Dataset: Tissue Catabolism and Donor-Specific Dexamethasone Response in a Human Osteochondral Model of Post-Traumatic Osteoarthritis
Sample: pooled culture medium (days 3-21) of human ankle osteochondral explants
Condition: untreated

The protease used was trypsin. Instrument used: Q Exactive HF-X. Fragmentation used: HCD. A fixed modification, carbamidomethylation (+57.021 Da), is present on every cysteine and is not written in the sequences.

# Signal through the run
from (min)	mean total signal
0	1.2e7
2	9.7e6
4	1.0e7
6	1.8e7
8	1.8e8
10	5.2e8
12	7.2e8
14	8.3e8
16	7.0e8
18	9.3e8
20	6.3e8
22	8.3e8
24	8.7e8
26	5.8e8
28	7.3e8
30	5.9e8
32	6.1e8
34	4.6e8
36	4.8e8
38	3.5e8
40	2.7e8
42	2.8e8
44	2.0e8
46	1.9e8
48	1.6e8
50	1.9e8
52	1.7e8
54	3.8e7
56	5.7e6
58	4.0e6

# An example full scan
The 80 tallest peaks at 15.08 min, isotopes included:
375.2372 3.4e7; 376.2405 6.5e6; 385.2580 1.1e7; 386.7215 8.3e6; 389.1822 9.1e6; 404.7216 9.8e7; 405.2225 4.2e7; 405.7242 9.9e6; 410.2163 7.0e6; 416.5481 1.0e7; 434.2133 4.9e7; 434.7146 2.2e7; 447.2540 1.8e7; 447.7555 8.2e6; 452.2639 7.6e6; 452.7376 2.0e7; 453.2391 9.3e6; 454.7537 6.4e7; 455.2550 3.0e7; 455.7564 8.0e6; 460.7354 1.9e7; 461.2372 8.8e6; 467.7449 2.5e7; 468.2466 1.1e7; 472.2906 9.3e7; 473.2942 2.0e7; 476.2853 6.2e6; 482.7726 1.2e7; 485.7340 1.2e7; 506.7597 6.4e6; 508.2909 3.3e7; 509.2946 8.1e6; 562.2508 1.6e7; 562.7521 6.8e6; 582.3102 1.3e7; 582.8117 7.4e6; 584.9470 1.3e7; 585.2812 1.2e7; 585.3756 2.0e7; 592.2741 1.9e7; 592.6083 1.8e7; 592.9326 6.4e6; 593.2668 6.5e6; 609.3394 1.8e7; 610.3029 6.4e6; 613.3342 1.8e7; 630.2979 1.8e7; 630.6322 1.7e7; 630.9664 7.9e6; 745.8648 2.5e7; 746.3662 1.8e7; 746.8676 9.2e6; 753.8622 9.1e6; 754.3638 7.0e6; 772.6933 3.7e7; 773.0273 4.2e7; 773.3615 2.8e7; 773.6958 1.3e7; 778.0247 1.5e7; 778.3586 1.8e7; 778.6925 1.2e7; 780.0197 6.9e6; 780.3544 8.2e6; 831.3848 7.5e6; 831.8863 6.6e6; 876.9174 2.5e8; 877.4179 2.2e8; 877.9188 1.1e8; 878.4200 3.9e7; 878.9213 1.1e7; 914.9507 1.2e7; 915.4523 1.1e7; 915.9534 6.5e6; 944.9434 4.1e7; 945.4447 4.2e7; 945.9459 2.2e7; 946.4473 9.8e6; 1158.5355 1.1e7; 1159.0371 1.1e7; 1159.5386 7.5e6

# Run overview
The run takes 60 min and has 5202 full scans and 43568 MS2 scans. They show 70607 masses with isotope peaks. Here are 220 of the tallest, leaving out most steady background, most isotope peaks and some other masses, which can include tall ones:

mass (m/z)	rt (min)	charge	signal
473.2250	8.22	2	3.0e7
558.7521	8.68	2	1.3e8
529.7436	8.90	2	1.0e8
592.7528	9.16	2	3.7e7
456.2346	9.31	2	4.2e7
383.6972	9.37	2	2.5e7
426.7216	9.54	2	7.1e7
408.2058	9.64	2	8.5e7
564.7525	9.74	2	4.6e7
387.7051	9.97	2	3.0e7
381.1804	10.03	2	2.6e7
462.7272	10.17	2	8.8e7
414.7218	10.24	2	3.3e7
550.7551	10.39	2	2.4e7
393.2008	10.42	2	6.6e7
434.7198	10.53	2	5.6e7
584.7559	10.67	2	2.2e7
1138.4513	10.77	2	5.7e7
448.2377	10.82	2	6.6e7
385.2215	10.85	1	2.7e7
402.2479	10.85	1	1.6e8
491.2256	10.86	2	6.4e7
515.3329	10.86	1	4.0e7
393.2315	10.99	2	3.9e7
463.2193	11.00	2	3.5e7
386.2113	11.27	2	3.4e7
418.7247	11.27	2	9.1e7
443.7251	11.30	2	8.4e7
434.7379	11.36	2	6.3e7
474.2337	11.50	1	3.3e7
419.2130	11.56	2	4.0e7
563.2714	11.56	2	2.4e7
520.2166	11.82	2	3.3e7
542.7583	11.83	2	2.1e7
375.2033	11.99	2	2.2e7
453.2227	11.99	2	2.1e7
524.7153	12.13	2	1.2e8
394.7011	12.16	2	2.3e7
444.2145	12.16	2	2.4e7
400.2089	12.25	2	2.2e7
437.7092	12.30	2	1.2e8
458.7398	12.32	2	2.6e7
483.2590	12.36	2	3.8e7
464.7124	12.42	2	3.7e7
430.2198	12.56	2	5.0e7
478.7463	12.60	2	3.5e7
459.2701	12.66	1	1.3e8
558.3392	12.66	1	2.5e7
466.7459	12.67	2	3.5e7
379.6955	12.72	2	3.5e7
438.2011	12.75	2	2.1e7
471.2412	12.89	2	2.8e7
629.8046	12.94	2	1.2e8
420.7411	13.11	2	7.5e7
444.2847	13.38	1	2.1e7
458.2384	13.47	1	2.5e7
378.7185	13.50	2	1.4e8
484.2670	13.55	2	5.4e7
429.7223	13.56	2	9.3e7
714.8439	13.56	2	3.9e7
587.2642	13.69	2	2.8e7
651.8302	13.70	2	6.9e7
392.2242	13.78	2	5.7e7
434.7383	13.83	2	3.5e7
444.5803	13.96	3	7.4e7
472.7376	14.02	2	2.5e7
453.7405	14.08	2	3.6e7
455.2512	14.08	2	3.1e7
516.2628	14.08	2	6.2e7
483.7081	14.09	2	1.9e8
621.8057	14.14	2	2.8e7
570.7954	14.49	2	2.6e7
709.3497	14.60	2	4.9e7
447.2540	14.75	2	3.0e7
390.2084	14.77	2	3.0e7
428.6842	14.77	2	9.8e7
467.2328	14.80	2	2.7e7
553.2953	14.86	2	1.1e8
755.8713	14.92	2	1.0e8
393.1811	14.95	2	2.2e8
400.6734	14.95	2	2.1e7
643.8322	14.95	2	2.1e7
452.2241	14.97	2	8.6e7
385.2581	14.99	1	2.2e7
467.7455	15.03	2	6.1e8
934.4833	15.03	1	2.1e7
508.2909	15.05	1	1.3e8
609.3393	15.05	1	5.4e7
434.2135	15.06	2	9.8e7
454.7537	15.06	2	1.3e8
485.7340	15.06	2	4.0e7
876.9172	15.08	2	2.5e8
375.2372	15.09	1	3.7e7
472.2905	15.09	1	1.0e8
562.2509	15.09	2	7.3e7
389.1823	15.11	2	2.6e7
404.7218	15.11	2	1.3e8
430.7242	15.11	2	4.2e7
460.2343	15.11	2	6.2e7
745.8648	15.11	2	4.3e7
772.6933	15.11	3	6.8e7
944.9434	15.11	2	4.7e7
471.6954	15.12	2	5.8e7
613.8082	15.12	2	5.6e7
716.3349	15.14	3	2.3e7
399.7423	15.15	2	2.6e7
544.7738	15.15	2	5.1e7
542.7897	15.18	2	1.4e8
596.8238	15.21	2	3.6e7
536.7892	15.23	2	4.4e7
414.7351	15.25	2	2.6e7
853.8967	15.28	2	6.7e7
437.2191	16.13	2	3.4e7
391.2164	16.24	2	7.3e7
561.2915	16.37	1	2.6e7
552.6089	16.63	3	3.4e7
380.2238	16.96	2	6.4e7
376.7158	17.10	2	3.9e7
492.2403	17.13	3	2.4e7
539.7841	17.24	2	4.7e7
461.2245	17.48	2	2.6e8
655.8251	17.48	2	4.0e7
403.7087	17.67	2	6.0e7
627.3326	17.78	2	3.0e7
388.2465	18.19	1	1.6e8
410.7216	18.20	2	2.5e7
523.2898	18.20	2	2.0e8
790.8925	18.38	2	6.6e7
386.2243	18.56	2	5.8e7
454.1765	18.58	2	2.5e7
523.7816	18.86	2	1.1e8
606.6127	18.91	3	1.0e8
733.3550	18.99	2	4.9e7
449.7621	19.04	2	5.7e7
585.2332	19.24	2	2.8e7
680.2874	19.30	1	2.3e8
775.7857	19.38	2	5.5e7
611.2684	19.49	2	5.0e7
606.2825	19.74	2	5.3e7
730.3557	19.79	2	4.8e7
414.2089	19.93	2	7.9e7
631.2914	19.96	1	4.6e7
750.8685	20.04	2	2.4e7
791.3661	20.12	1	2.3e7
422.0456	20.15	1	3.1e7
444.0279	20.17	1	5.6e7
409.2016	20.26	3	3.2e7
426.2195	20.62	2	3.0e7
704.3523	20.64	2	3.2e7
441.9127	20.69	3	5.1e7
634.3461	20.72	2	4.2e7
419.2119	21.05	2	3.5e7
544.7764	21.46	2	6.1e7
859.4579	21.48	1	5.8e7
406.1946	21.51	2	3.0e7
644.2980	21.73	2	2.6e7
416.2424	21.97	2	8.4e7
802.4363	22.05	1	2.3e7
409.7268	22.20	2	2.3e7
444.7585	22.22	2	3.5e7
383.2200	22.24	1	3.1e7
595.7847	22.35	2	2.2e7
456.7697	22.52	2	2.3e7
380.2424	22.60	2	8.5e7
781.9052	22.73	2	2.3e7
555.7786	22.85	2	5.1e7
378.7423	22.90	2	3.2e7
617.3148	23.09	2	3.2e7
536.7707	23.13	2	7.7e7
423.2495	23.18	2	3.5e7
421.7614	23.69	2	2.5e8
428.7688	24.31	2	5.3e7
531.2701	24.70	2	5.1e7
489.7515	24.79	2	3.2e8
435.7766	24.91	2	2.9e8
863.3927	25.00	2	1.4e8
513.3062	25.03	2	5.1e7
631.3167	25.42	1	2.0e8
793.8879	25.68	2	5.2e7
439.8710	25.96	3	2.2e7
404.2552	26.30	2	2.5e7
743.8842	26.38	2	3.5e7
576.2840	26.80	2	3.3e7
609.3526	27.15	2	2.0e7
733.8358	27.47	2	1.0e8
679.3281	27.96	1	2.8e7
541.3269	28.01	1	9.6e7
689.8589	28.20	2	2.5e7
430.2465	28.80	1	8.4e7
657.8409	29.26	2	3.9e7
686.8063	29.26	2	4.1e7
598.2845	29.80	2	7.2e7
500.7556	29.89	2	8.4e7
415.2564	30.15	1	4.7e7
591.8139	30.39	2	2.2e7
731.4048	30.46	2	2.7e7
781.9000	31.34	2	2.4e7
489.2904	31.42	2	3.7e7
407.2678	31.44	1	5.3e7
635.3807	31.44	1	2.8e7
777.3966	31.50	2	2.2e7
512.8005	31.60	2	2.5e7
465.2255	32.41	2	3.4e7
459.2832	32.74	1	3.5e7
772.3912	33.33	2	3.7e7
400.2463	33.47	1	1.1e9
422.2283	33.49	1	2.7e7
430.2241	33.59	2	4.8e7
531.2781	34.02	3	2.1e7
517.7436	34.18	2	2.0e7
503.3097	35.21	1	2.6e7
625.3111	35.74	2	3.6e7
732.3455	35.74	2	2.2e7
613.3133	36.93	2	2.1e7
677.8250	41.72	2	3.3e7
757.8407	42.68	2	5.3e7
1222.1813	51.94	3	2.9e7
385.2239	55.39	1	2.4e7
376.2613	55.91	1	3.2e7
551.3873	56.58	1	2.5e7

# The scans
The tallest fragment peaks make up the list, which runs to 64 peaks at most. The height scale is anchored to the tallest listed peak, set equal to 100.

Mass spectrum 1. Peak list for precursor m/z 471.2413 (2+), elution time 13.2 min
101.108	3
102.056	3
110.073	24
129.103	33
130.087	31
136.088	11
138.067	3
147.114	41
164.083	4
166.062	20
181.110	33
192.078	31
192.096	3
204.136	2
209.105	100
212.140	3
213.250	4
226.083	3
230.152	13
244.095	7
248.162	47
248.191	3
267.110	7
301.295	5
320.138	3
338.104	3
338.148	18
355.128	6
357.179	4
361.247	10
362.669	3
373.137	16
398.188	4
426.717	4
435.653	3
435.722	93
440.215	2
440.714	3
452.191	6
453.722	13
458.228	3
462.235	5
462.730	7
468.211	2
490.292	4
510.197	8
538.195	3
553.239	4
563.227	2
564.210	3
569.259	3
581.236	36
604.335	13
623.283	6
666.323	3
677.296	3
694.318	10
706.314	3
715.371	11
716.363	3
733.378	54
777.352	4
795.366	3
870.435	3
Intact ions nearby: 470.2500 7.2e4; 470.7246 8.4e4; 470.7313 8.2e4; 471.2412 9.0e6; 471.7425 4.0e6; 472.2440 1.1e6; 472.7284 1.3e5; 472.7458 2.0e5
Sequences that fit:
1. AHENEITK, 0.99
Fragment assignments: [(101.108, "immonium K"), (102.056, "immonium E"), (110.073, "immonium H"), (129.103, "y1-H2O"), (130.087, "y1-NH3"), (147.114, "y1"), (181.110, "a2"), (209.105, "b2"), (226.083, "EN-H2O internal"), (230.152, "y2-H2O"), (244.095, "EN internal"), (248.162, "y2"), (267.110, "HE internal"), (320.138, "b3-H2O"), (338.148, "b3"), (355.128, "ENE-H2O internal"), (357.179, "NEI internal"), (361.247, "y3"), (373.137, "ENE internal"), (398.188, "b7^2"), (426.717, "y7-H2O^2"), (435.722, "y7^2"), (452.191, "b4"), (458.228, "NEIT internal"), (462.235, "parent-H2O^2"), (462.730, "parent-NH3^2"), (490.292, "y4"), (510.197, "HENE internal"), (553.239, "a5"), (563.227, "b5-H2O"), (564.210, "b5-NH3"), (581.236, "b5"), (604.335, "y5"), (666.323, "a6"), (677.296, "b6-NH3"), (694.318, "b6"), (715.371, "y6-H2O"), (716.363, "y6-H2O isotope"), (733.378, "y6"), (777.352, "b7-H2O"), (795.366, "b7"), (870.435, "y7")]

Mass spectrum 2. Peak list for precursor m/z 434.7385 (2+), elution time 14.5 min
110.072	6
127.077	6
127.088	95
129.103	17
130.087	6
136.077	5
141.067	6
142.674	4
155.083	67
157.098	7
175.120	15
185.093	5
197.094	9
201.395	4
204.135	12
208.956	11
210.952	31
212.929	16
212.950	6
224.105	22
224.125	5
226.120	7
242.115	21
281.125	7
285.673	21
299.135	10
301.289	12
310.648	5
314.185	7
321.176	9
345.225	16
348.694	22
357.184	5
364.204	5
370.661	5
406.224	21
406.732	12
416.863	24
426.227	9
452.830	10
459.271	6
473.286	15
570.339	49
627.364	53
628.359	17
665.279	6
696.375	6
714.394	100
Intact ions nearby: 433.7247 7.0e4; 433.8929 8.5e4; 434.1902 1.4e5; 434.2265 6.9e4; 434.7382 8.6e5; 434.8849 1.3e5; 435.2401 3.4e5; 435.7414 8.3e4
Sequences that fit:
1. GPSGPQGIR, 0.99
Fragment assignments: [(127.088, "a2"), (155.083, "b2"), (157.098, "PS-CO internal"), (175.120, "y1"), (185.093, "PS internal"), (224.105, "b3-H2O"), (226.120, "PQ internal"), (242.115, "b3"), (281.125, "b4-H2O"), (285.673, "y5^2"), (299.135, "b4"), (314.185, "y6^2"), (345.225, "y3"), (348.694, "y7-H2O^2"), (406.224, "y8^2"), (406.732, "y8^2 isotope"), (426.227, "parent-NH3^2"), (473.286, "y4"), (570.339, "y5"), (627.364, "y6"), (628.359, "y6 isotope"), (714.394, "y7")]

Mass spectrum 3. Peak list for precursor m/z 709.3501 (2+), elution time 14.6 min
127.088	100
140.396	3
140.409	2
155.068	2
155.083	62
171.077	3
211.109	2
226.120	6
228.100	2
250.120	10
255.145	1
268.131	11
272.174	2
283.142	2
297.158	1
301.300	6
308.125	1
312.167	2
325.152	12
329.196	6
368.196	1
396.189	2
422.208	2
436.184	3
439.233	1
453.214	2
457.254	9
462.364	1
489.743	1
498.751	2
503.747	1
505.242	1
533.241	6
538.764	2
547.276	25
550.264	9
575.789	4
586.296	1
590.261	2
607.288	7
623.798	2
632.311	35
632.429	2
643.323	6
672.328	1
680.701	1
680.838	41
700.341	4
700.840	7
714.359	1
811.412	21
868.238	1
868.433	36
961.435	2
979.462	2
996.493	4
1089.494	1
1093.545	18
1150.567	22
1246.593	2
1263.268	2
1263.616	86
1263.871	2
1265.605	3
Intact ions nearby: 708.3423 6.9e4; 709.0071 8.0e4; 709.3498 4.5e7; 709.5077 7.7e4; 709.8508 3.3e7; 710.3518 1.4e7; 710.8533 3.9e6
Sequences that fit:
1. GPP(+15.99)GPQGPAGEQGPR, 0.90
Fragment assignments: [(127.088, "a2"), (155.083, "b2"), (171.077, "P(+15.99)G internal"), (211.109, "PP(+15.99) internal"), (226.120, "PQ internal"), (250.120, "b3-H2O"), (255.145, "y2-NH3"), (268.131, "b3"), (272.174, "y2"), (283.142, "GPQ internal"), (297.158, "a4"), (312.167, "y3-NH3"), (325.152, "b4"), (329.196, "y3"), (396.189, "P(+15.99)GPQ internal"), (422.208, "b5"), (453.214, "P(+15.99)GPQG internal"), (457.254, "y4"), (489.743, "y10-H2O^2"), (498.751, "y10^2"), (533.241, "b6-NH3"), (538.764, "y11-NH3^2"), (547.276, "y11^2"), (550.264, "b6"), (575.789, "y12^2"), (586.296, "y5"), (590.261, "b7-NH3"), (607.288, "b7"), (623.798, "y13-NH3^2"), (632.311, "y13^2"), (643.323, "y6"), (672.328, "y14-NH3^2"), (680.838, "y14^2"), (700.341, "parent-H2O^2"), (700.840, "parent-NH3^2"), (714.359, "y7"), (811.412, "y8"), (868.433, "y9"), (961.435, "b11"), (979.462, "y10-NH3"), (996.493, "y10"), (1089.494, "b12"), (1093.545, "y11"), (1150.567, "y12"), (1246.593, "y13-NH3"), (1263.616, "y13")]

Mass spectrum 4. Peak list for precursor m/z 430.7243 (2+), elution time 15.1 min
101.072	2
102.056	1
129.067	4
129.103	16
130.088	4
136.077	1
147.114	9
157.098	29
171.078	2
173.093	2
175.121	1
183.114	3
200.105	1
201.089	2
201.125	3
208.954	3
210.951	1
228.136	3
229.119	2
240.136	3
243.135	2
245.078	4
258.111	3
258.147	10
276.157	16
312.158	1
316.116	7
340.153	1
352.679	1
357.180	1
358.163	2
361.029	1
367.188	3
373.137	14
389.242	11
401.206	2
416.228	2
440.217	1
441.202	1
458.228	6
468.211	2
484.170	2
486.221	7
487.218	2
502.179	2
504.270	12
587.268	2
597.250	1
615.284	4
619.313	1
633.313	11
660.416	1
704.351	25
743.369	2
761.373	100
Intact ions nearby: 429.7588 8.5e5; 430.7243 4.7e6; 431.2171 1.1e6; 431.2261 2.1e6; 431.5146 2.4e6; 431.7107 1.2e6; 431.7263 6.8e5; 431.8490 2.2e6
Sequences that fit:
1. VGAEDIEK, 0.99
Fragment assignments: [(101.072, "GA-CO internal"), (102.056, "immonium E"), (129.067, "GA internal"), (129.103, "a2"), (130.088, "y1-NH3"), (147.114, "y1"), (157.098, "b2"), (173.093, "AE-CO internal"), (201.089, "AE internal"), (201.125, "DI-CO internal"), (228.136, "b3"), (229.119, "DI internal"), (243.135, "IE internal"), (245.078, "ED internal"), (258.111, "GAE internal"), (258.147, "y2-H2O"), (276.157, "y2"), (316.116, "AED internal"), (340.153, "EDI-H2O internal"), (352.679, "y6^2"), (357.180, "b4"), (358.163, "EDI internal"), (373.137, "GAED internal"), (389.242, "y3"), (504.270, "y4"), (633.313, "y5"), (704.351, "y6"), (743.369, "y7-H2O"), (761.373, "y7")]

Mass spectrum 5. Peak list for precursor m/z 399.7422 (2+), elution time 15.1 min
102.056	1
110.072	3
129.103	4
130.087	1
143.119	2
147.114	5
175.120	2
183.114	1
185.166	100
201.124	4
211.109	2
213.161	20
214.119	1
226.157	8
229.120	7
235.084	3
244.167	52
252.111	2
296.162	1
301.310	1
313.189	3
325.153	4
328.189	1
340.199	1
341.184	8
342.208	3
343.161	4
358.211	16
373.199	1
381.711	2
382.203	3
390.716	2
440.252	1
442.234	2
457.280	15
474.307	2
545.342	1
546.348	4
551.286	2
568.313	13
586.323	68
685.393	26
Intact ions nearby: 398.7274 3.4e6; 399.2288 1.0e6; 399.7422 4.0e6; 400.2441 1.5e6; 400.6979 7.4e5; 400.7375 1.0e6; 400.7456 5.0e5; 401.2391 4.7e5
Sequences that fit:
1. LVEVNPK, 0.99
Fragment assignments: [(102.056, "immonium E"), (129.103, "y1-H2O"), (130.087, "y1-NH3"), (147.114, "y1"), (185.166, "a2"), (201.124, "VE-CO internal"), (211.109, "VE-H2O internal"), (213.161, "b2"), (214.119, "VN internal"), (226.157, "y2-H2O"), (229.120, "VE internal"), (244.167, "y2"), (325.153, "EVN-H2O internal"), (328.189, "VEV internal"), (340.199, "y3-H2O"), (341.184, "y3-NH3"), (342.208, "b3"), (343.161, "EVN internal"), (358.211, "y3"), (440.252, "y4-NH3"), (442.234, "VEVN internal"), (457.280, "y4"), (568.313, "y5-H2O"), (586.323, "y5"), (685.393, "y6")]

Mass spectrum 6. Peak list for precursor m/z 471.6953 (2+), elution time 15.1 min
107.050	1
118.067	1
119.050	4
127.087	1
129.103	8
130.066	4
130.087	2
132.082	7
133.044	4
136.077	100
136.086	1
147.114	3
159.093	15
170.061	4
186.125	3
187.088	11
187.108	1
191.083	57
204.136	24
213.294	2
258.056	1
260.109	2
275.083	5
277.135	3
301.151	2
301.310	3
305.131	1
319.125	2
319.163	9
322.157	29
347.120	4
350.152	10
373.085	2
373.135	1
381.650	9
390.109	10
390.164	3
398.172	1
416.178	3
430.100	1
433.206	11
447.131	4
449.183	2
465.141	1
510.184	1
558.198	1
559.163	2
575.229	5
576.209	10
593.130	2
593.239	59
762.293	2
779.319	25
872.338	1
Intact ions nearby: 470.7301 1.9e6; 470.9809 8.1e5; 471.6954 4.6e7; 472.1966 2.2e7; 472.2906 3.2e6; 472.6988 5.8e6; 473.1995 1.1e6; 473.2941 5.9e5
Sequences that fit:
1. YWCNDGK, 0.99
Fragment assignments: [(129.103, "y1-H2O"), (130.087, "y1-NH3"), (133.044, "immonium C(cam)"), (136.077, "immonium Y"), (147.114, "y1"), (159.093, "immonium W"), (186.125, "y2-H2O"), (187.108, "y2-NH3"), (204.136, "y2"), (275.083, "CN internal"), (301.151, "y3-H2O"), (319.125, "WC-CO internal"), (319.163, "y3"), (322.157, "a2"), (347.120, "WC internal"), (350.152, "b2"), (381.650, "y6-NH3^2"), (390.109, "CND internal"), (390.164, "y6^2"), (416.178, "y4-NH3"), (433.206, "y4"), (447.131, "CNDG internal"), (510.184, "b3"), (575.229, "y5-H2O"), (576.209, "y5-NH3"), (593.239, "y5"), (762.293, "y6-NH3"), (779.319, "y6")]

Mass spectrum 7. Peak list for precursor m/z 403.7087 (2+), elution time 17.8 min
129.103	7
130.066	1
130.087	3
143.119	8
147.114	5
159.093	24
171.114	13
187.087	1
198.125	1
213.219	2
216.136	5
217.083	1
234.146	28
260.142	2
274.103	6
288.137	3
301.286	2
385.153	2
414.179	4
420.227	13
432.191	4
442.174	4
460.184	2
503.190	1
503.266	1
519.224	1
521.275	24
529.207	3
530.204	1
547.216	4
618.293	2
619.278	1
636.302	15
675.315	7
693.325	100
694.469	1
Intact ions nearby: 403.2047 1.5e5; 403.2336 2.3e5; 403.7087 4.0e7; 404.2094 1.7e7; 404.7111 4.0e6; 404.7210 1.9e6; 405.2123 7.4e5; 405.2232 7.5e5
Sequences that fit:
1. IGDTWSK, 0.99
Fragment assignments: [(129.103, "y1-H2O"), (130.087, "y1-NH3"), (143.119, "a2"), (147.114, "y1"), (159.093, "immonium W"), (171.114, "b2"), (216.136, "y2-H2O"), (217.083, "DT internal"), (234.146, "y2"), (260.142, "TW-CO internal"), (274.103, "GDT internal"), (288.137, "TW internal"), (420.227, "y3"), (460.184, "GDTW internal"), (503.266, "y4-H2O"), (521.275, "y4"), (618.293, "y5-H2O"), (619.278, "y5-NH3"), (636.302, "y5"), (675.315, "y6-H2O"), (693.325, "y6")]

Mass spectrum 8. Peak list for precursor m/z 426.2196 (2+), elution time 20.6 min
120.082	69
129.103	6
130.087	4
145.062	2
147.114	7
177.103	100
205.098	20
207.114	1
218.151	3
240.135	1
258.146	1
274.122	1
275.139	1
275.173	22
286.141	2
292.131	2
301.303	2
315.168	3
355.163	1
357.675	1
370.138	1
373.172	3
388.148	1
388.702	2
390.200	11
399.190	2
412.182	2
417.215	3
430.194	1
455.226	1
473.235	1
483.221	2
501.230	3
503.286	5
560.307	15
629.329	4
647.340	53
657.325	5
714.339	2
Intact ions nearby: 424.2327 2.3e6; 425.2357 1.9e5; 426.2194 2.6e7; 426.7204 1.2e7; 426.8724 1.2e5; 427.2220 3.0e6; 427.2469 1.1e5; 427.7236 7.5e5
Sequences that fit:
1. GFSGLDGAK, 0.99
Fragment assignments: [(120.082, "immonium F"), (129.103, "y1-H2O"), (130.087, "y1-NH3"), (145.062, "SG internal"), (147.114, "y1"), (177.103, "a2"), (205.098, "b2"), (218.151, "y2"), (258.146, "y3-NH3"), (274.122, "b3-H2O"), (275.173, "y3"), (286.141, "GLD internal"), (292.131, "b3"), (315.168, "y7-H2O^2"), (373.172, "y4-NH3"), (388.702, "y8-H2O^2"), (390.200, "y4"), (417.215, "parent-H2O^2"), (503.286, "y5"), (560.307, "y6"), (629.329, "y7-H2O"), (647.340, "y7")]

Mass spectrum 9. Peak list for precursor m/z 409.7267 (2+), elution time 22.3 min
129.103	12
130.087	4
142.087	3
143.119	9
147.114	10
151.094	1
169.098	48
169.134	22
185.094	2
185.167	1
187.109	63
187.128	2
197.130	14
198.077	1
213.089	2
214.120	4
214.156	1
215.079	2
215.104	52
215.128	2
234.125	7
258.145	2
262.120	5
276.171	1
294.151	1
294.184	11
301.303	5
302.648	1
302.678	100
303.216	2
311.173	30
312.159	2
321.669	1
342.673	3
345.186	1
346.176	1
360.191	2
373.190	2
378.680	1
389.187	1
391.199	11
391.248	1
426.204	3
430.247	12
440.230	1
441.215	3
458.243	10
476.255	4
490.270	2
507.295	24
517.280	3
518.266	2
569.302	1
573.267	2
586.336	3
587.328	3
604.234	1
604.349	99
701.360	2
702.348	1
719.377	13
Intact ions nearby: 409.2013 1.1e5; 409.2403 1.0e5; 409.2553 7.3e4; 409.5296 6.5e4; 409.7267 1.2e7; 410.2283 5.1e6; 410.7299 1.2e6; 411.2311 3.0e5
Sequences that fit:
1. VDPVNFK, 0.98
Fragment assignments: [(129.103, "y1-H2O"), (130.087, "y1-NH3"), (147.114, "y1"), (169.134, "PV-CO internal"), (185.094, "DP-CO internal"), (187.109, "a2"), (197.130, "PV internal"), (213.089, "DP internal"), (214.120, "VN internal"), (215.104, "b2"), (234.125, "NF-CO internal"), (262.120, "NF internal"), (276.171, "y2-H2O"), (294.184, "y2"), (302.678, "y5^2"), (311.173, "PVN internal"), (312.159, "b3"), (360.191, "y6^2"), (391.199, "y3-NH3"), (426.204, "DPVN internal"), (458.243, "PVNF internal"), (490.270, "y4-NH3"), (507.295, "y4"), (587.328, "y5-NH3"), (604.349, "y5"), (701.360, "y6-H2O"), (702.348, "y6-NH3"), (719.377, "y6")]

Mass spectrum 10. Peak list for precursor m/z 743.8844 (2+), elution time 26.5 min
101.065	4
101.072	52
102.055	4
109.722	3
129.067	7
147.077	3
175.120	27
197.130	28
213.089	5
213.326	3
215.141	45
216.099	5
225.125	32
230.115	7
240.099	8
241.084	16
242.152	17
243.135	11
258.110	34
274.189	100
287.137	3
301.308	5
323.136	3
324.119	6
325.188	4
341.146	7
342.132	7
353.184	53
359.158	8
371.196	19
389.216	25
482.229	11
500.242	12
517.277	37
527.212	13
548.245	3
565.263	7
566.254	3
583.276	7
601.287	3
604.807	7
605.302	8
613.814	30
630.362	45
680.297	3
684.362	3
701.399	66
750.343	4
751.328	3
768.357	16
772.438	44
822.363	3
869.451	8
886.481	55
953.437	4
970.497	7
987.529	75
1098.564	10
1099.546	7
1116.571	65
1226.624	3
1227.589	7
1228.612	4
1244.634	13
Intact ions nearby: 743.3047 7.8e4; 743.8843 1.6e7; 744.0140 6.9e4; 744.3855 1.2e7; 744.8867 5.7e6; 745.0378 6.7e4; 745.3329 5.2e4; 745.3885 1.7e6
Sequences that fit:
1. ELQETNAALQDVR, 0.99
Fragment assignments: [(101.072, "immonium Q"), (102.055, "a1"), (175.120, "y1"), (215.141, "a2"), (216.099, "TN internal"), (225.125, "b2-H2O"), (230.115, "QE-CO internal"), (240.099, "QE-H2O internal"), (242.152, "LQ internal"), (243.135, "b2"), (258.110, "QE internal"), (274.189, "y2"), (287.137, "TNA internal"), (341.146, "QET-H2O internal"), (353.184, "b3-H2O"), (359.158, "QET internal"), (371.196, "b3"), (389.216, "y3"), (482.229, "b4-H2O"), (500.242, "b4"), (517.277, "y4"), (583.276, "b5-H2O"), (601.287, "b5"), (613.814, "y11-H2O^2"), (630.362, "y5"), (701.399, "y6"), (768.357, "b7-H2O"), (772.438, "y7"), (869.451, "y8-NH3"), (886.481, "y8"), (970.497, "b9"), (987.529, "y9"), (1099.546, "y10-NH3"), (1116.571, "y10"), (1226.624, "y11-H2O"), (1244.634, "y11")]

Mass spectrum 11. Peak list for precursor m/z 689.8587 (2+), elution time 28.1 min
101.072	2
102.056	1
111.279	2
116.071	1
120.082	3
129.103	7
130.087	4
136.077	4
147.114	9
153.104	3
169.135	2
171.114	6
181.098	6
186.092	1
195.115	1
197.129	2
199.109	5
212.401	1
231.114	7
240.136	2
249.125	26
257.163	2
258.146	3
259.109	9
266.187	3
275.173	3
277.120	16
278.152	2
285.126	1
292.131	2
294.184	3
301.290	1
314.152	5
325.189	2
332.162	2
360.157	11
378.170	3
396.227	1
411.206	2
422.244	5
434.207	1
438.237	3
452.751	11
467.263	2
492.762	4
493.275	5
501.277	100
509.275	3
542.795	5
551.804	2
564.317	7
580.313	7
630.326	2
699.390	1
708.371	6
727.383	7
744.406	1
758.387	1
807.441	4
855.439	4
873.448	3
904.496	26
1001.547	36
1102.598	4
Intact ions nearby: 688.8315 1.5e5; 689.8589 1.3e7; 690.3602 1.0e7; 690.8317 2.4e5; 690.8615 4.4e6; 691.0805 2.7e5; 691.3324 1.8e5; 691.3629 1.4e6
Sequences that fit:
1. EFTPPVQAAYQK, 0.99
Fragment assignments: [(101.072, "immonium Q"), (102.056, "a1"), (120.082, "immonium F"), (129.103, "y1-H2O"), (130.087, "y1-NH3"), (136.077, "immonium Y"), (147.114, "y1"), (169.135, "PV-CO internal"), (171.114, "TP-CO internal"), (181.098, "TP-H2O internal"), (195.115, "PP internal"), (197.129, "PV internal"), (199.109, "TP internal"), (249.125, "a2"), (257.163, "y2-H2O"), (258.146, "y2-NH3"), (259.109, "b2-H2O"), (275.173, "y2"), (277.120, "b2"), (292.131, "YQ internal"), (294.184, "PPV internal"), (325.189, "PVQ internal"), (360.157, "b3-H2O"), (378.170, "b3"), (396.227, "PVQA internal"), (422.244, "PPVQ internal"), (434.207, "QAAY internal"), (438.237, "y3"), (452.751, "y8^2"), (467.263, "PVQAA internal"), (492.762, "y9-NH3^2"), (493.275, "PPVQA internal"), (501.277, "y9^2"), (509.275, "y4"), (542.795, "y10-H2O^2"), (551.804, "y10^2"), (564.317, "PPVQAA internal"), (580.313, "y5"), (630.326, "PVQAAY internal"), (708.371, "y6"), (807.441, "y7"), (904.496, "y8"), (1001.547, "y9"), (1102.598, "y10")]

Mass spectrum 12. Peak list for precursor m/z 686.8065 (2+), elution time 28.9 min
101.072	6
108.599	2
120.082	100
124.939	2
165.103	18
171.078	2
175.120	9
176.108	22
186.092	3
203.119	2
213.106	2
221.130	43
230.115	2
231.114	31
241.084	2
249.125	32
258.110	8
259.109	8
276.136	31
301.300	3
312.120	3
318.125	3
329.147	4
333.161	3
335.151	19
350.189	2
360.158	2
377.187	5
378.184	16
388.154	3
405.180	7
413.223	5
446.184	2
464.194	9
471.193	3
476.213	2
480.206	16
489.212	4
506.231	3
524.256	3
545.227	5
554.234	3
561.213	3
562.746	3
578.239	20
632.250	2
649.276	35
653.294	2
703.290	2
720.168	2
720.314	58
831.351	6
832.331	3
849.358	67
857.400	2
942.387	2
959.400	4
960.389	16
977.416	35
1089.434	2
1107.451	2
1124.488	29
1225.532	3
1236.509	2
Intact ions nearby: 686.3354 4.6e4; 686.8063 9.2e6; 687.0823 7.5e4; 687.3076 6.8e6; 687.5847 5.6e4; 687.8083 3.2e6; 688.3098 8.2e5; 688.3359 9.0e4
Sequences that fit:
1. FTFQEAANECR, 0.99
Fragment assignments: [(101.072, "immonium Q"), (120.082, "immonium F"), (175.120, "y1"), (186.092, "AN internal"), (221.130, "a2"), (230.115, "QE-CO internal"), (231.114, "b2-H2O"), (249.125, "b2"), (258.110, "QE internal"), (276.136, "FQ internal"), (318.125, "y2-NH3"), (329.147, "QEA internal"), (335.151, "y2"), (377.187, "TFQ internal"), (378.184, "b3-H2O"), (405.180, "FQE internal"), (446.184, "y3-H2O"), (464.194, "y3"), (476.213, "FQEA internal"), (480.206, "y8-H2O^2"), (489.212, "y8^2"), (506.231, "TFQE internal"), (524.256, "b4"), (554.234, "y9-NH3^2"), (561.213, "y4-NH3"), (562.746, "y9^2"), (578.239, "y4"), (632.250, "y5-NH3"), (649.276, "y5"), (653.294, "b5"), (703.290, "y6-NH3"), (720.314, "y6"), (831.351, "y7-H2O"), (832.331, "y7-NH3"), (849.358, "y7"), (959.400, "y8-H2O"), (960.389, "y8-NH3"), (977.416, "y8"), (1107.451, "y9-NH3"), (1124.488, "y9"), (1225.532, "y10")]

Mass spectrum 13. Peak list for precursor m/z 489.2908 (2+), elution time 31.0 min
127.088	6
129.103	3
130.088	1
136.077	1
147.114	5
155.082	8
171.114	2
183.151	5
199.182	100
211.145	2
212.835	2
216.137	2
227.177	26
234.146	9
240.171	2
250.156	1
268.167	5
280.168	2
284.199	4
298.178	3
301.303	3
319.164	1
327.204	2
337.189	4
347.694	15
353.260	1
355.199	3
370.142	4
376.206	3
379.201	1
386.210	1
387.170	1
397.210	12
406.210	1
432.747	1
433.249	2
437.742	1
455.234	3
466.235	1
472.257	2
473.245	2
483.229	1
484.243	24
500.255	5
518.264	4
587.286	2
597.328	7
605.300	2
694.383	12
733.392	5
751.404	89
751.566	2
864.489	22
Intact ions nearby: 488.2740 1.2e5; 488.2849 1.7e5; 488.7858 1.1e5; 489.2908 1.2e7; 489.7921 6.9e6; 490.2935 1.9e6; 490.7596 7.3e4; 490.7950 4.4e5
Sequences that fit:
1. ILGPLSYSK, 0.99
Fragment assignments: [(127.088, "GP-CO internal"), (129.103, "y1-H2O"), (130.088, "y1-NH3"), (136.077, "immonium Y"), (147.114, "y1"), (155.082, "GP internal"), (171.114, "LG internal"), (183.151, "PL-CO internal"), (199.182, "a2"), (211.145, "PL internal"), (216.137, "y2-H2O"), (227.177, "b2"), (234.146, "y2"), (268.167, "LGP internal"), (280.168, "PLS-H2O internal"), (284.199, "b3"), (298.178, "PLS internal"), (347.694, "y6^2"), (355.199, "GPLS internal"), (376.206, "y7^2"), (379.201, "y3-H2O"), (397.210, "y3"), (432.747, "y8^2"), (466.235, "y4-H2O"), (484.243, "y4"), (597.328, "y5"), (694.383, "y6"), (733.392, "y7-H2O"), (751.404, "y7"), (864.489, "y8")]

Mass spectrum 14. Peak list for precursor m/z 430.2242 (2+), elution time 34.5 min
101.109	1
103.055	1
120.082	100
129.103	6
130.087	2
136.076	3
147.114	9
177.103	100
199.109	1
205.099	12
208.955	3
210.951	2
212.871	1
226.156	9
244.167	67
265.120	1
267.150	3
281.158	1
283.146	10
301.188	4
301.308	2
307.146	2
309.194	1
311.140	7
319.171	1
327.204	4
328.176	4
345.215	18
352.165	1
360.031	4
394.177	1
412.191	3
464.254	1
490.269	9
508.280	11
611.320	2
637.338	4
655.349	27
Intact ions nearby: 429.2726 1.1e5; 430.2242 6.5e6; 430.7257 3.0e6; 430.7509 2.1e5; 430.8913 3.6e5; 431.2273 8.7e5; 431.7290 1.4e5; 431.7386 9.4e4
Sequences that fit:
1. GFFYTPK, 0.99
Fragment assignments: [(101.109, "immonium K"), (120.082, "immonium F"), (129.103, "y1-H2O"), (130.087, "y1-NH3"), (136.076, "immonium Y"), (147.114, "y1"), (177.103, "a2"), (199.109, "TP internal"), (205.099, "b2"), (226.156, "y2-H2O"), (244.167, "y2"), (265.120, "YT internal"), (283.146, "FY-CO internal"), (311.140, "FY internal"), (319.171, "y5-H2O^2"), (327.204, "y3-H2O"), (328.176, "y5^2"), (345.215, "y3"), (352.165, "b3"), (394.177, "FYT-H2O internal"), (412.191, "FYT internal"), (490.269, "y4-H2O"), (508.280, "y4"), (637.338, "y5-H2O"), (655.349, "y5")]

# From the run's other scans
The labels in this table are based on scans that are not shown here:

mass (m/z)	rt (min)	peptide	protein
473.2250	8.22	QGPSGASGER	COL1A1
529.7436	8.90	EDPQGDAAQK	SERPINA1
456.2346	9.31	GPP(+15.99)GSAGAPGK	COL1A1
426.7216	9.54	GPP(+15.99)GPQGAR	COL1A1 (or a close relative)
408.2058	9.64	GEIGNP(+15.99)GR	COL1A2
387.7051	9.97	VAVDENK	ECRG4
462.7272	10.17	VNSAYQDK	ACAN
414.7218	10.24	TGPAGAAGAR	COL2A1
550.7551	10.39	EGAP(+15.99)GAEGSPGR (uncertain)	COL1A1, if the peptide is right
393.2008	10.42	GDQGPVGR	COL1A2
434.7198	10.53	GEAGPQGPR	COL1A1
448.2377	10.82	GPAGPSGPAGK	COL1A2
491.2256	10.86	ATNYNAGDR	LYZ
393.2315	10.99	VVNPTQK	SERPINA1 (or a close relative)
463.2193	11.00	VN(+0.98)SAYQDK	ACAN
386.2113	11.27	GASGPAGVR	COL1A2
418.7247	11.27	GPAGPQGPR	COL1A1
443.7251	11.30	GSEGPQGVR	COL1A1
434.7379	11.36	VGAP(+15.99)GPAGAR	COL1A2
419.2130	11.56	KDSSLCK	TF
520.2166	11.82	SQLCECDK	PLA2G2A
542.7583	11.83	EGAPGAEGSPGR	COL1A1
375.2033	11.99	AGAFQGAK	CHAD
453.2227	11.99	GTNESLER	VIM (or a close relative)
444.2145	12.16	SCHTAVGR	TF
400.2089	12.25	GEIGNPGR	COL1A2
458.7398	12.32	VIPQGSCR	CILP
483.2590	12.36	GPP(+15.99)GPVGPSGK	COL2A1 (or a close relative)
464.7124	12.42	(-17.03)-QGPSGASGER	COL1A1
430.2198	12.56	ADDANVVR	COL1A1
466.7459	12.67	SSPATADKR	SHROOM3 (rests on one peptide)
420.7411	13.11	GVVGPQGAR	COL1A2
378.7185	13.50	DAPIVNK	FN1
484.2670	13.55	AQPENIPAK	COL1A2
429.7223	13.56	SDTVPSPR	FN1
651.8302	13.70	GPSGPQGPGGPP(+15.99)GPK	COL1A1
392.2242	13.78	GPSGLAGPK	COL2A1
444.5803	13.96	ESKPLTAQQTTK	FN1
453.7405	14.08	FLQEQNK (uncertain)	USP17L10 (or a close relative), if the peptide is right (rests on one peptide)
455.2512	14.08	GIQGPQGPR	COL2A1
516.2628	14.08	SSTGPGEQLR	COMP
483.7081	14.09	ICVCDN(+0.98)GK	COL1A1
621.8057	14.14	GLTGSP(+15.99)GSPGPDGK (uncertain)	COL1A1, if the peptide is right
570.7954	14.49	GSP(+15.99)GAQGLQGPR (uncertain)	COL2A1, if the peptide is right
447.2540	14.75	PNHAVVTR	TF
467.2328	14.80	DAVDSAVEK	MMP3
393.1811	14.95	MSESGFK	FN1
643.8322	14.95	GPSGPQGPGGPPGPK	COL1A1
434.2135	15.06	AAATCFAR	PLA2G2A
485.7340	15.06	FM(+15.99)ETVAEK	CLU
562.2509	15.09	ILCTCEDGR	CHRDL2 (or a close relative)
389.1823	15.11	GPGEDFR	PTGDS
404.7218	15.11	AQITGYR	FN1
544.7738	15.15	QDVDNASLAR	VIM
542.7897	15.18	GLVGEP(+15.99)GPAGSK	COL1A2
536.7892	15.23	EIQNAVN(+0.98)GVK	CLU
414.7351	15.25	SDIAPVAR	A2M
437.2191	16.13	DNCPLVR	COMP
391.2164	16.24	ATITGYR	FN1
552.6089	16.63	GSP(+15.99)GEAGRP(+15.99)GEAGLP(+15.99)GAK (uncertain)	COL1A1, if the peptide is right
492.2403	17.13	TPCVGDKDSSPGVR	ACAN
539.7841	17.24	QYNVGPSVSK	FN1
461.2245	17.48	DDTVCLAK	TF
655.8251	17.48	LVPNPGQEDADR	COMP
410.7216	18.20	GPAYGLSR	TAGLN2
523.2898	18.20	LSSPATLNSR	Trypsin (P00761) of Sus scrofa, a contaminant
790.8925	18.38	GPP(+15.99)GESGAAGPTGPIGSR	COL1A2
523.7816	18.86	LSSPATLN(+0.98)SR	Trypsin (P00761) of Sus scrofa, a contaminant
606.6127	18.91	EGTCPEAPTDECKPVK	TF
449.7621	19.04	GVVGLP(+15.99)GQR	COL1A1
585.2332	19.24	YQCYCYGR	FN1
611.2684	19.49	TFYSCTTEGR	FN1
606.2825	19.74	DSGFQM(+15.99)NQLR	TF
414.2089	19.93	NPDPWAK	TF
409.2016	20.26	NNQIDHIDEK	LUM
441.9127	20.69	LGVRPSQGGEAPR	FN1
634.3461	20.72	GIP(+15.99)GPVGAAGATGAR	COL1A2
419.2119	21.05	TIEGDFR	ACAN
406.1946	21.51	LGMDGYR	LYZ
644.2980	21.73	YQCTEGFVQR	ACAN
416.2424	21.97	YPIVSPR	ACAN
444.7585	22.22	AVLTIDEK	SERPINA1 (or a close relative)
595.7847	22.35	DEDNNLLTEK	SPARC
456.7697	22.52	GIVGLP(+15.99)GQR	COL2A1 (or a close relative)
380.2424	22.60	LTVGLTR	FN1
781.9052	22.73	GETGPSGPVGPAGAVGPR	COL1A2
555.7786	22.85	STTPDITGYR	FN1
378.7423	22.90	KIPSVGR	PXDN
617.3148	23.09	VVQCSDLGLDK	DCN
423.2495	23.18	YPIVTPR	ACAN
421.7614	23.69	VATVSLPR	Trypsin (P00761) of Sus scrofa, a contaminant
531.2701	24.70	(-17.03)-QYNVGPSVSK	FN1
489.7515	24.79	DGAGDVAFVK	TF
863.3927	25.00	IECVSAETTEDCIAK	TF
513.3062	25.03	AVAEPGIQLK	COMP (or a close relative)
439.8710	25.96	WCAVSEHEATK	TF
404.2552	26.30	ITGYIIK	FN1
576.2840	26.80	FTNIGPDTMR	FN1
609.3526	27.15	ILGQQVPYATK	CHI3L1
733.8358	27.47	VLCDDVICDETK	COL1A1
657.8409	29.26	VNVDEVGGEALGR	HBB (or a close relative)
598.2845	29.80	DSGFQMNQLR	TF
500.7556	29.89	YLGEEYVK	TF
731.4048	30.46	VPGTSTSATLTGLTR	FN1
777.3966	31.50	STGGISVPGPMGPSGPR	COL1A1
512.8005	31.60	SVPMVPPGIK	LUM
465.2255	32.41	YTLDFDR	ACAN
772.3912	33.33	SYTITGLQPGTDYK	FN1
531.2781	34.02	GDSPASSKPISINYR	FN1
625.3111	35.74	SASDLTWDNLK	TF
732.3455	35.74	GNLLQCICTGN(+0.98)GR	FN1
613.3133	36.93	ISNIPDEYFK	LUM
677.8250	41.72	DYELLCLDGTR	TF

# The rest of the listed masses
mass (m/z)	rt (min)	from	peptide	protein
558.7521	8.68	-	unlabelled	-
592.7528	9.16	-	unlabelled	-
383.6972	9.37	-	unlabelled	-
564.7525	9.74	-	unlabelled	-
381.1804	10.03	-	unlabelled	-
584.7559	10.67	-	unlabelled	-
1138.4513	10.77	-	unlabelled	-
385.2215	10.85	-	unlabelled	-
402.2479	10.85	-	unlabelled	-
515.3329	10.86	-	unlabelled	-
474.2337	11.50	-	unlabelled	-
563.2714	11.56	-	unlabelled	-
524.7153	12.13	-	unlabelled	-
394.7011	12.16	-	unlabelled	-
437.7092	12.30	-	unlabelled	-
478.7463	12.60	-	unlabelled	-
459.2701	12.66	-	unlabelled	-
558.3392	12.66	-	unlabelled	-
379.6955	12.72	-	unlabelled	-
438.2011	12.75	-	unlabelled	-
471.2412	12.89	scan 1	AHENEITK	DCN
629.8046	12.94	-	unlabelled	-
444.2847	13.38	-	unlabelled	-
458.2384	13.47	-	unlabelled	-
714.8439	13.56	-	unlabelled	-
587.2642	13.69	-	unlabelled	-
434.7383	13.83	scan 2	GPSGPQGIR	COL1A2
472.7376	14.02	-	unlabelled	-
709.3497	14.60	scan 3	GPP(+15.99)GPQGPAGEQGPR	COL2A1
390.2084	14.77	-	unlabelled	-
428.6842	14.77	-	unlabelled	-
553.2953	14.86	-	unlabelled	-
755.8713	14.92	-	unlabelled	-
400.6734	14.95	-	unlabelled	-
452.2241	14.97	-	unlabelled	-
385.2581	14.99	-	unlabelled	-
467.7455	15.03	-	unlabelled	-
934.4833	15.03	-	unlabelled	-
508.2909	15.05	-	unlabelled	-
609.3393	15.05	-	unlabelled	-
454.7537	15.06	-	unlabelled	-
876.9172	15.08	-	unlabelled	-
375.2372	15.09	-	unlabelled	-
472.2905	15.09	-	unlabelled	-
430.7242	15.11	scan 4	VGAEDIEK	TNFRSF11B
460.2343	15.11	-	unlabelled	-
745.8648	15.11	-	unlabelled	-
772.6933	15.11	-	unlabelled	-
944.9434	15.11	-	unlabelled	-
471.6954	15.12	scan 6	YWCNDGK	LYZ
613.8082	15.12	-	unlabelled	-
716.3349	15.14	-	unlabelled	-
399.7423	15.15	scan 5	LVEVNPK	LCP1 (or a close relative)
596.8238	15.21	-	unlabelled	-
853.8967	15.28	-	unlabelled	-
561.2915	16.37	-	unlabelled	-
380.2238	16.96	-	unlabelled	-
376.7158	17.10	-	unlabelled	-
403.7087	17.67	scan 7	IGDTWSK	FN1
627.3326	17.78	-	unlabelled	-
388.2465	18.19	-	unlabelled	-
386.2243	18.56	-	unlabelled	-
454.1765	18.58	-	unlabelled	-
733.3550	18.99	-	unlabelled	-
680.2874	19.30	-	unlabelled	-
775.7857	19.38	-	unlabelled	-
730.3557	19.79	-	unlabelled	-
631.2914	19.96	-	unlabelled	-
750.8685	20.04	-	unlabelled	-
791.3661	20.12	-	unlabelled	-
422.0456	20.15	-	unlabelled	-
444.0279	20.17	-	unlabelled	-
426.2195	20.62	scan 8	GFSGLDGAK	COL1A1
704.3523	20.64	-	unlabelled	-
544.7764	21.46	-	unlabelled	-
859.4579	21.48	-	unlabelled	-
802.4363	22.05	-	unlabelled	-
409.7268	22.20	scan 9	VDPVNFK	HBA1 (or a close relative)
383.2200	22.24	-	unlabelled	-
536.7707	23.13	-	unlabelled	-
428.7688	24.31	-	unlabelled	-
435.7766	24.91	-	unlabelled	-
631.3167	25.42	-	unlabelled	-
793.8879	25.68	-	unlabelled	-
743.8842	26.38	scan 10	ELQETNAALQDVR	COMP
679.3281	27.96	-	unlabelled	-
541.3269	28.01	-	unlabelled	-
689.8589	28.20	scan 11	EFTPPVQAAYQK	HBB (or a close relative)
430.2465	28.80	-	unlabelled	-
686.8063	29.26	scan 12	FTFQEAANECR	ACAN
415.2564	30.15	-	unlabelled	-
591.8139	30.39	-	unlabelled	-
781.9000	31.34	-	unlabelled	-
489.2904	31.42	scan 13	ILGPLSYSK	LUM
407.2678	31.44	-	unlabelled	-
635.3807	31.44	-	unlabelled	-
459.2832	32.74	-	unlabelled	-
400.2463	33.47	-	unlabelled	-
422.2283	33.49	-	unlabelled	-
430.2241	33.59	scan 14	GFFYTPK	INS (or a close relative)
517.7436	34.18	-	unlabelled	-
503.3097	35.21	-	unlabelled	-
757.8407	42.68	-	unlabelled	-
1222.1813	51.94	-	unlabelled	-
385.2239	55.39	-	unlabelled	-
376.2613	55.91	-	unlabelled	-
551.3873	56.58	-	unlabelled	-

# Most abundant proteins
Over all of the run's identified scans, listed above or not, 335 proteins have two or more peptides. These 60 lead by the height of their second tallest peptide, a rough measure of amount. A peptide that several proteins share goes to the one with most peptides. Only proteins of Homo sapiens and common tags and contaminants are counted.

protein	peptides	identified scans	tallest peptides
Serotransferrin (TF, P02787)	93	595	3.2e8 2.6e8 1.6e8
Trypsin (P00761, Sus scrofa), a common contaminant	9	56	2.5e8 2.0e8 4.4e6
Fibronectin (FN1, P02751)	114	602	2.2e8 1.4e8 1.3e8
Collagen alpha-1(I) chain (COL1A1, P02452)	83	280	1.9e8 1.0e8 9.1e7
Collagen alpha-2(I) chain (COL1A2, P08123)	69	230	1.4e8 8.5e7 7.5e7
Aggrecan core protein (ACAN, P16112)	45	262	8.8e7 8.4e7 4.1e7
Lysozyme C (LYZ, P61626)	11	29	6.4e7 5.8e7 3.0e7
Cartilage oligomeric matrix protein (COMP, P49747)	50	272	6.2e7 5.1e7 4.0e7
Collagen alpha-1(II) chain (COL2A1, P02458)	44	121	5.7e7 4.9e7 3.8e7
Clusterin (CLU, P10909)	14	45	4.4e7 4.0e7 7.9e6
Alpha-1-antitrypsin (SERPINA1, P01009)	21	87	1.0e8 3.9e7 3.5e7
Phospholipase A2, membrane associated (PLA2G2A, P14555)	5	12	9.8e7 3.3e7 2.6e6
Lumican (LUM, P51884)	15	108	3.7e7 3.2e7 2.5e7
Decorin (DCN, P07585)	15	63	3.2e7 2.8e7 1.9e7
Hemoglobin subunit beta (HBB, P68871)	14	69	3.9e7 2.5e7 1.9e7
Chondroadherin (CHAD, O15335)	10	41	3.6e7 2.2e7 1.6e7
Vimentin (VIM, P08670)	25	70	5.1e7 2.1e7 1.2e7
Collagen alpha-1(III) chain (COL3A1, P02461)	31	82	1.9e7 1.8e7 1.7e7
Chitinase-3-like protein 1 (CHI3L1, P36222)	15	47	2.0e7 1.8e7 1.7e7
Stromelysin-1 (MMP3, P08254)	23	132	2.7e7 1.7e7 1.4e7
Collagen alpha-1(V) chain (COL5A1, P20908)	10	15	1.8e7 1.7e7 8.9e6
Cartilage intermediate layer protein 1 (CILP, O75339)	40	112	2.6e7 1.6e7 1.4e7
Actin, cytoplasmic 2 (ACTG1, P63261) (or a close relative)	12	42	1.7e7 1.6e7 9.7e6
Osteopontin (SPP1, P10451)	8	22	1.8e7 1.5e7 4.2e6
Keratin, type II cytoskeletal 1 (KRT1, P04264), a common contaminant	24	69	1.5e7 1.4e7 1.2e7
Keratin, type I cytoskeletal 10 (KRT10, P13645), a common contaminant	20	55	1.9e7 1.4e7 9.6e6
Biglycan (BGN, P21810)	11	31	1.9e7 1.3e7 3.9e6
Hemoglobin subunit alpha (HBA1, P69905)	3	27	2.3e7 1.3e7 6.9e6
Follistatin-related protein 1 (FSTL1, Q12841)	15	26	5.8e7 1.3e7 9.7e6
Albumin (ALB, P02768)	29	76	1.5e7 1.2e7 9.7e6
Angiogenin (ANG, P03950)	6	24	1.3e7 1.2e7 9.2e6
Collagen alpha-1(VI) chain (COL6A1, P12109)	27	78	1.4e7 1.1e7 8.5e6
Transforming growth factor-beta-induced protein ig-h3 (TGFBI, Q15582)	23	69	1.2e7 9.8e6 8.1e6
Prostaglandin-H2 D-isomerase (PTGDS, P41222)	7	12	2.6e7 9.5e6 2.1e6
Thymosin beta-4 (TMSB4X, P62328)	4	11	1.1e7 9.0e6 1.1e6
Metalloproteinase inhibitor 1 (TIMP1, P01033)	7	32	1.7e7 8.9e6 7.8e6
Scrapie-responsive protein 1 (SCRG1, O75711)	5	9	1.8e7 8.6e6 1.8e5
Serine protease HTRA1 (HTRA1, Q92743)	5	9	1.0e7 8.6e6 2.4e6
Collagen alpha-3(VI) chain (COL6A3, P12111)	74	158	1.0e7 8.4e6 7.5e6
Periostin (POSTN, Q15063)	19	44	1.4e7 8.4e6 7.1e6
Interstitial collagenase (MMP1, P03956)	18	57	1.3e7 8.1e6 7.3e6
Gelsolin (GSN, P06396)	19	33	1.9e7 7.8e6 5.7e6
Isoform 2 of Chordin-like protein 2 (CHRDL2, Q6WN34-2)	16	31	7.3e7 7.7e6 7.0e6
Fibromodulin (FMOD, Q06828)	8	41	8.4e6 7.5e6 4.4e6
Tumor necrosis factor receptor superfamily member 11B (TNFRSF11B, O00300)	10	22	4.2e7 7.5e6 2.3e6
Augurin (ECRG4, Q9H1Z8)	5	22	3.0e7 7.2e6 1.4e6
Laminin subunit gamma-1 (LAMC1, P11047)	22	31	8.4e6 7.1e6 5.6e6
SPARC (SPARC, P09486)	16	95	2.2e7 6.8e6 6.7e6
Galectin-3-binding protein (LGALS3BP, Q08380)	9	14	1.1e7 6.7e6 4.7e6
Insulin-like growth factor-binding protein 4 (IGFBP4, P22692)	7	27	9.0e6 6.5e6 2.0e6
Hemopexin (HPX, P02790)	10	36	1.0e7 6.2e6 5.5e6
Hyaluronan and proteoglycan link protein 1 (HAPLN1, P10915)	10	33	9.7e6 6.1e6 5.6e6
72 kDa type IV collagenase (MMP2, P08253)	18	28	6.2e6 6.1e6 5.2e6
Annexin A2 (ANXA2, P07355)	14	26	8.4e6 6.1e6 5.0e6
Procollagen C-endopeptidase enhancer 1 (PCOLCE, Q15113)	15	50	1.8e7 5.9e6 5.4e6
Insulin-like growth factor-binding protein 7 (IGFBP7, Q16270)	11	29	8.9e6 5.8e6 2.1e6
Adipocyte enhancer-binding protein 1 (AEBP1, Q8IUX7)	20	36	6.4e6 5.7e6 4.4e6
Pigment epithelium-derived factor (SERPINF1, P36955)	9	23	5.8e6 5.6e6 5.3e6
Thrombospondin-1 (THBS1, P07996)	27	52	1.6e7 5.3e6 4.5e6
Histone H4 (H4C1, P62805)	5	26	7.3e6 5.2e6 2.8e6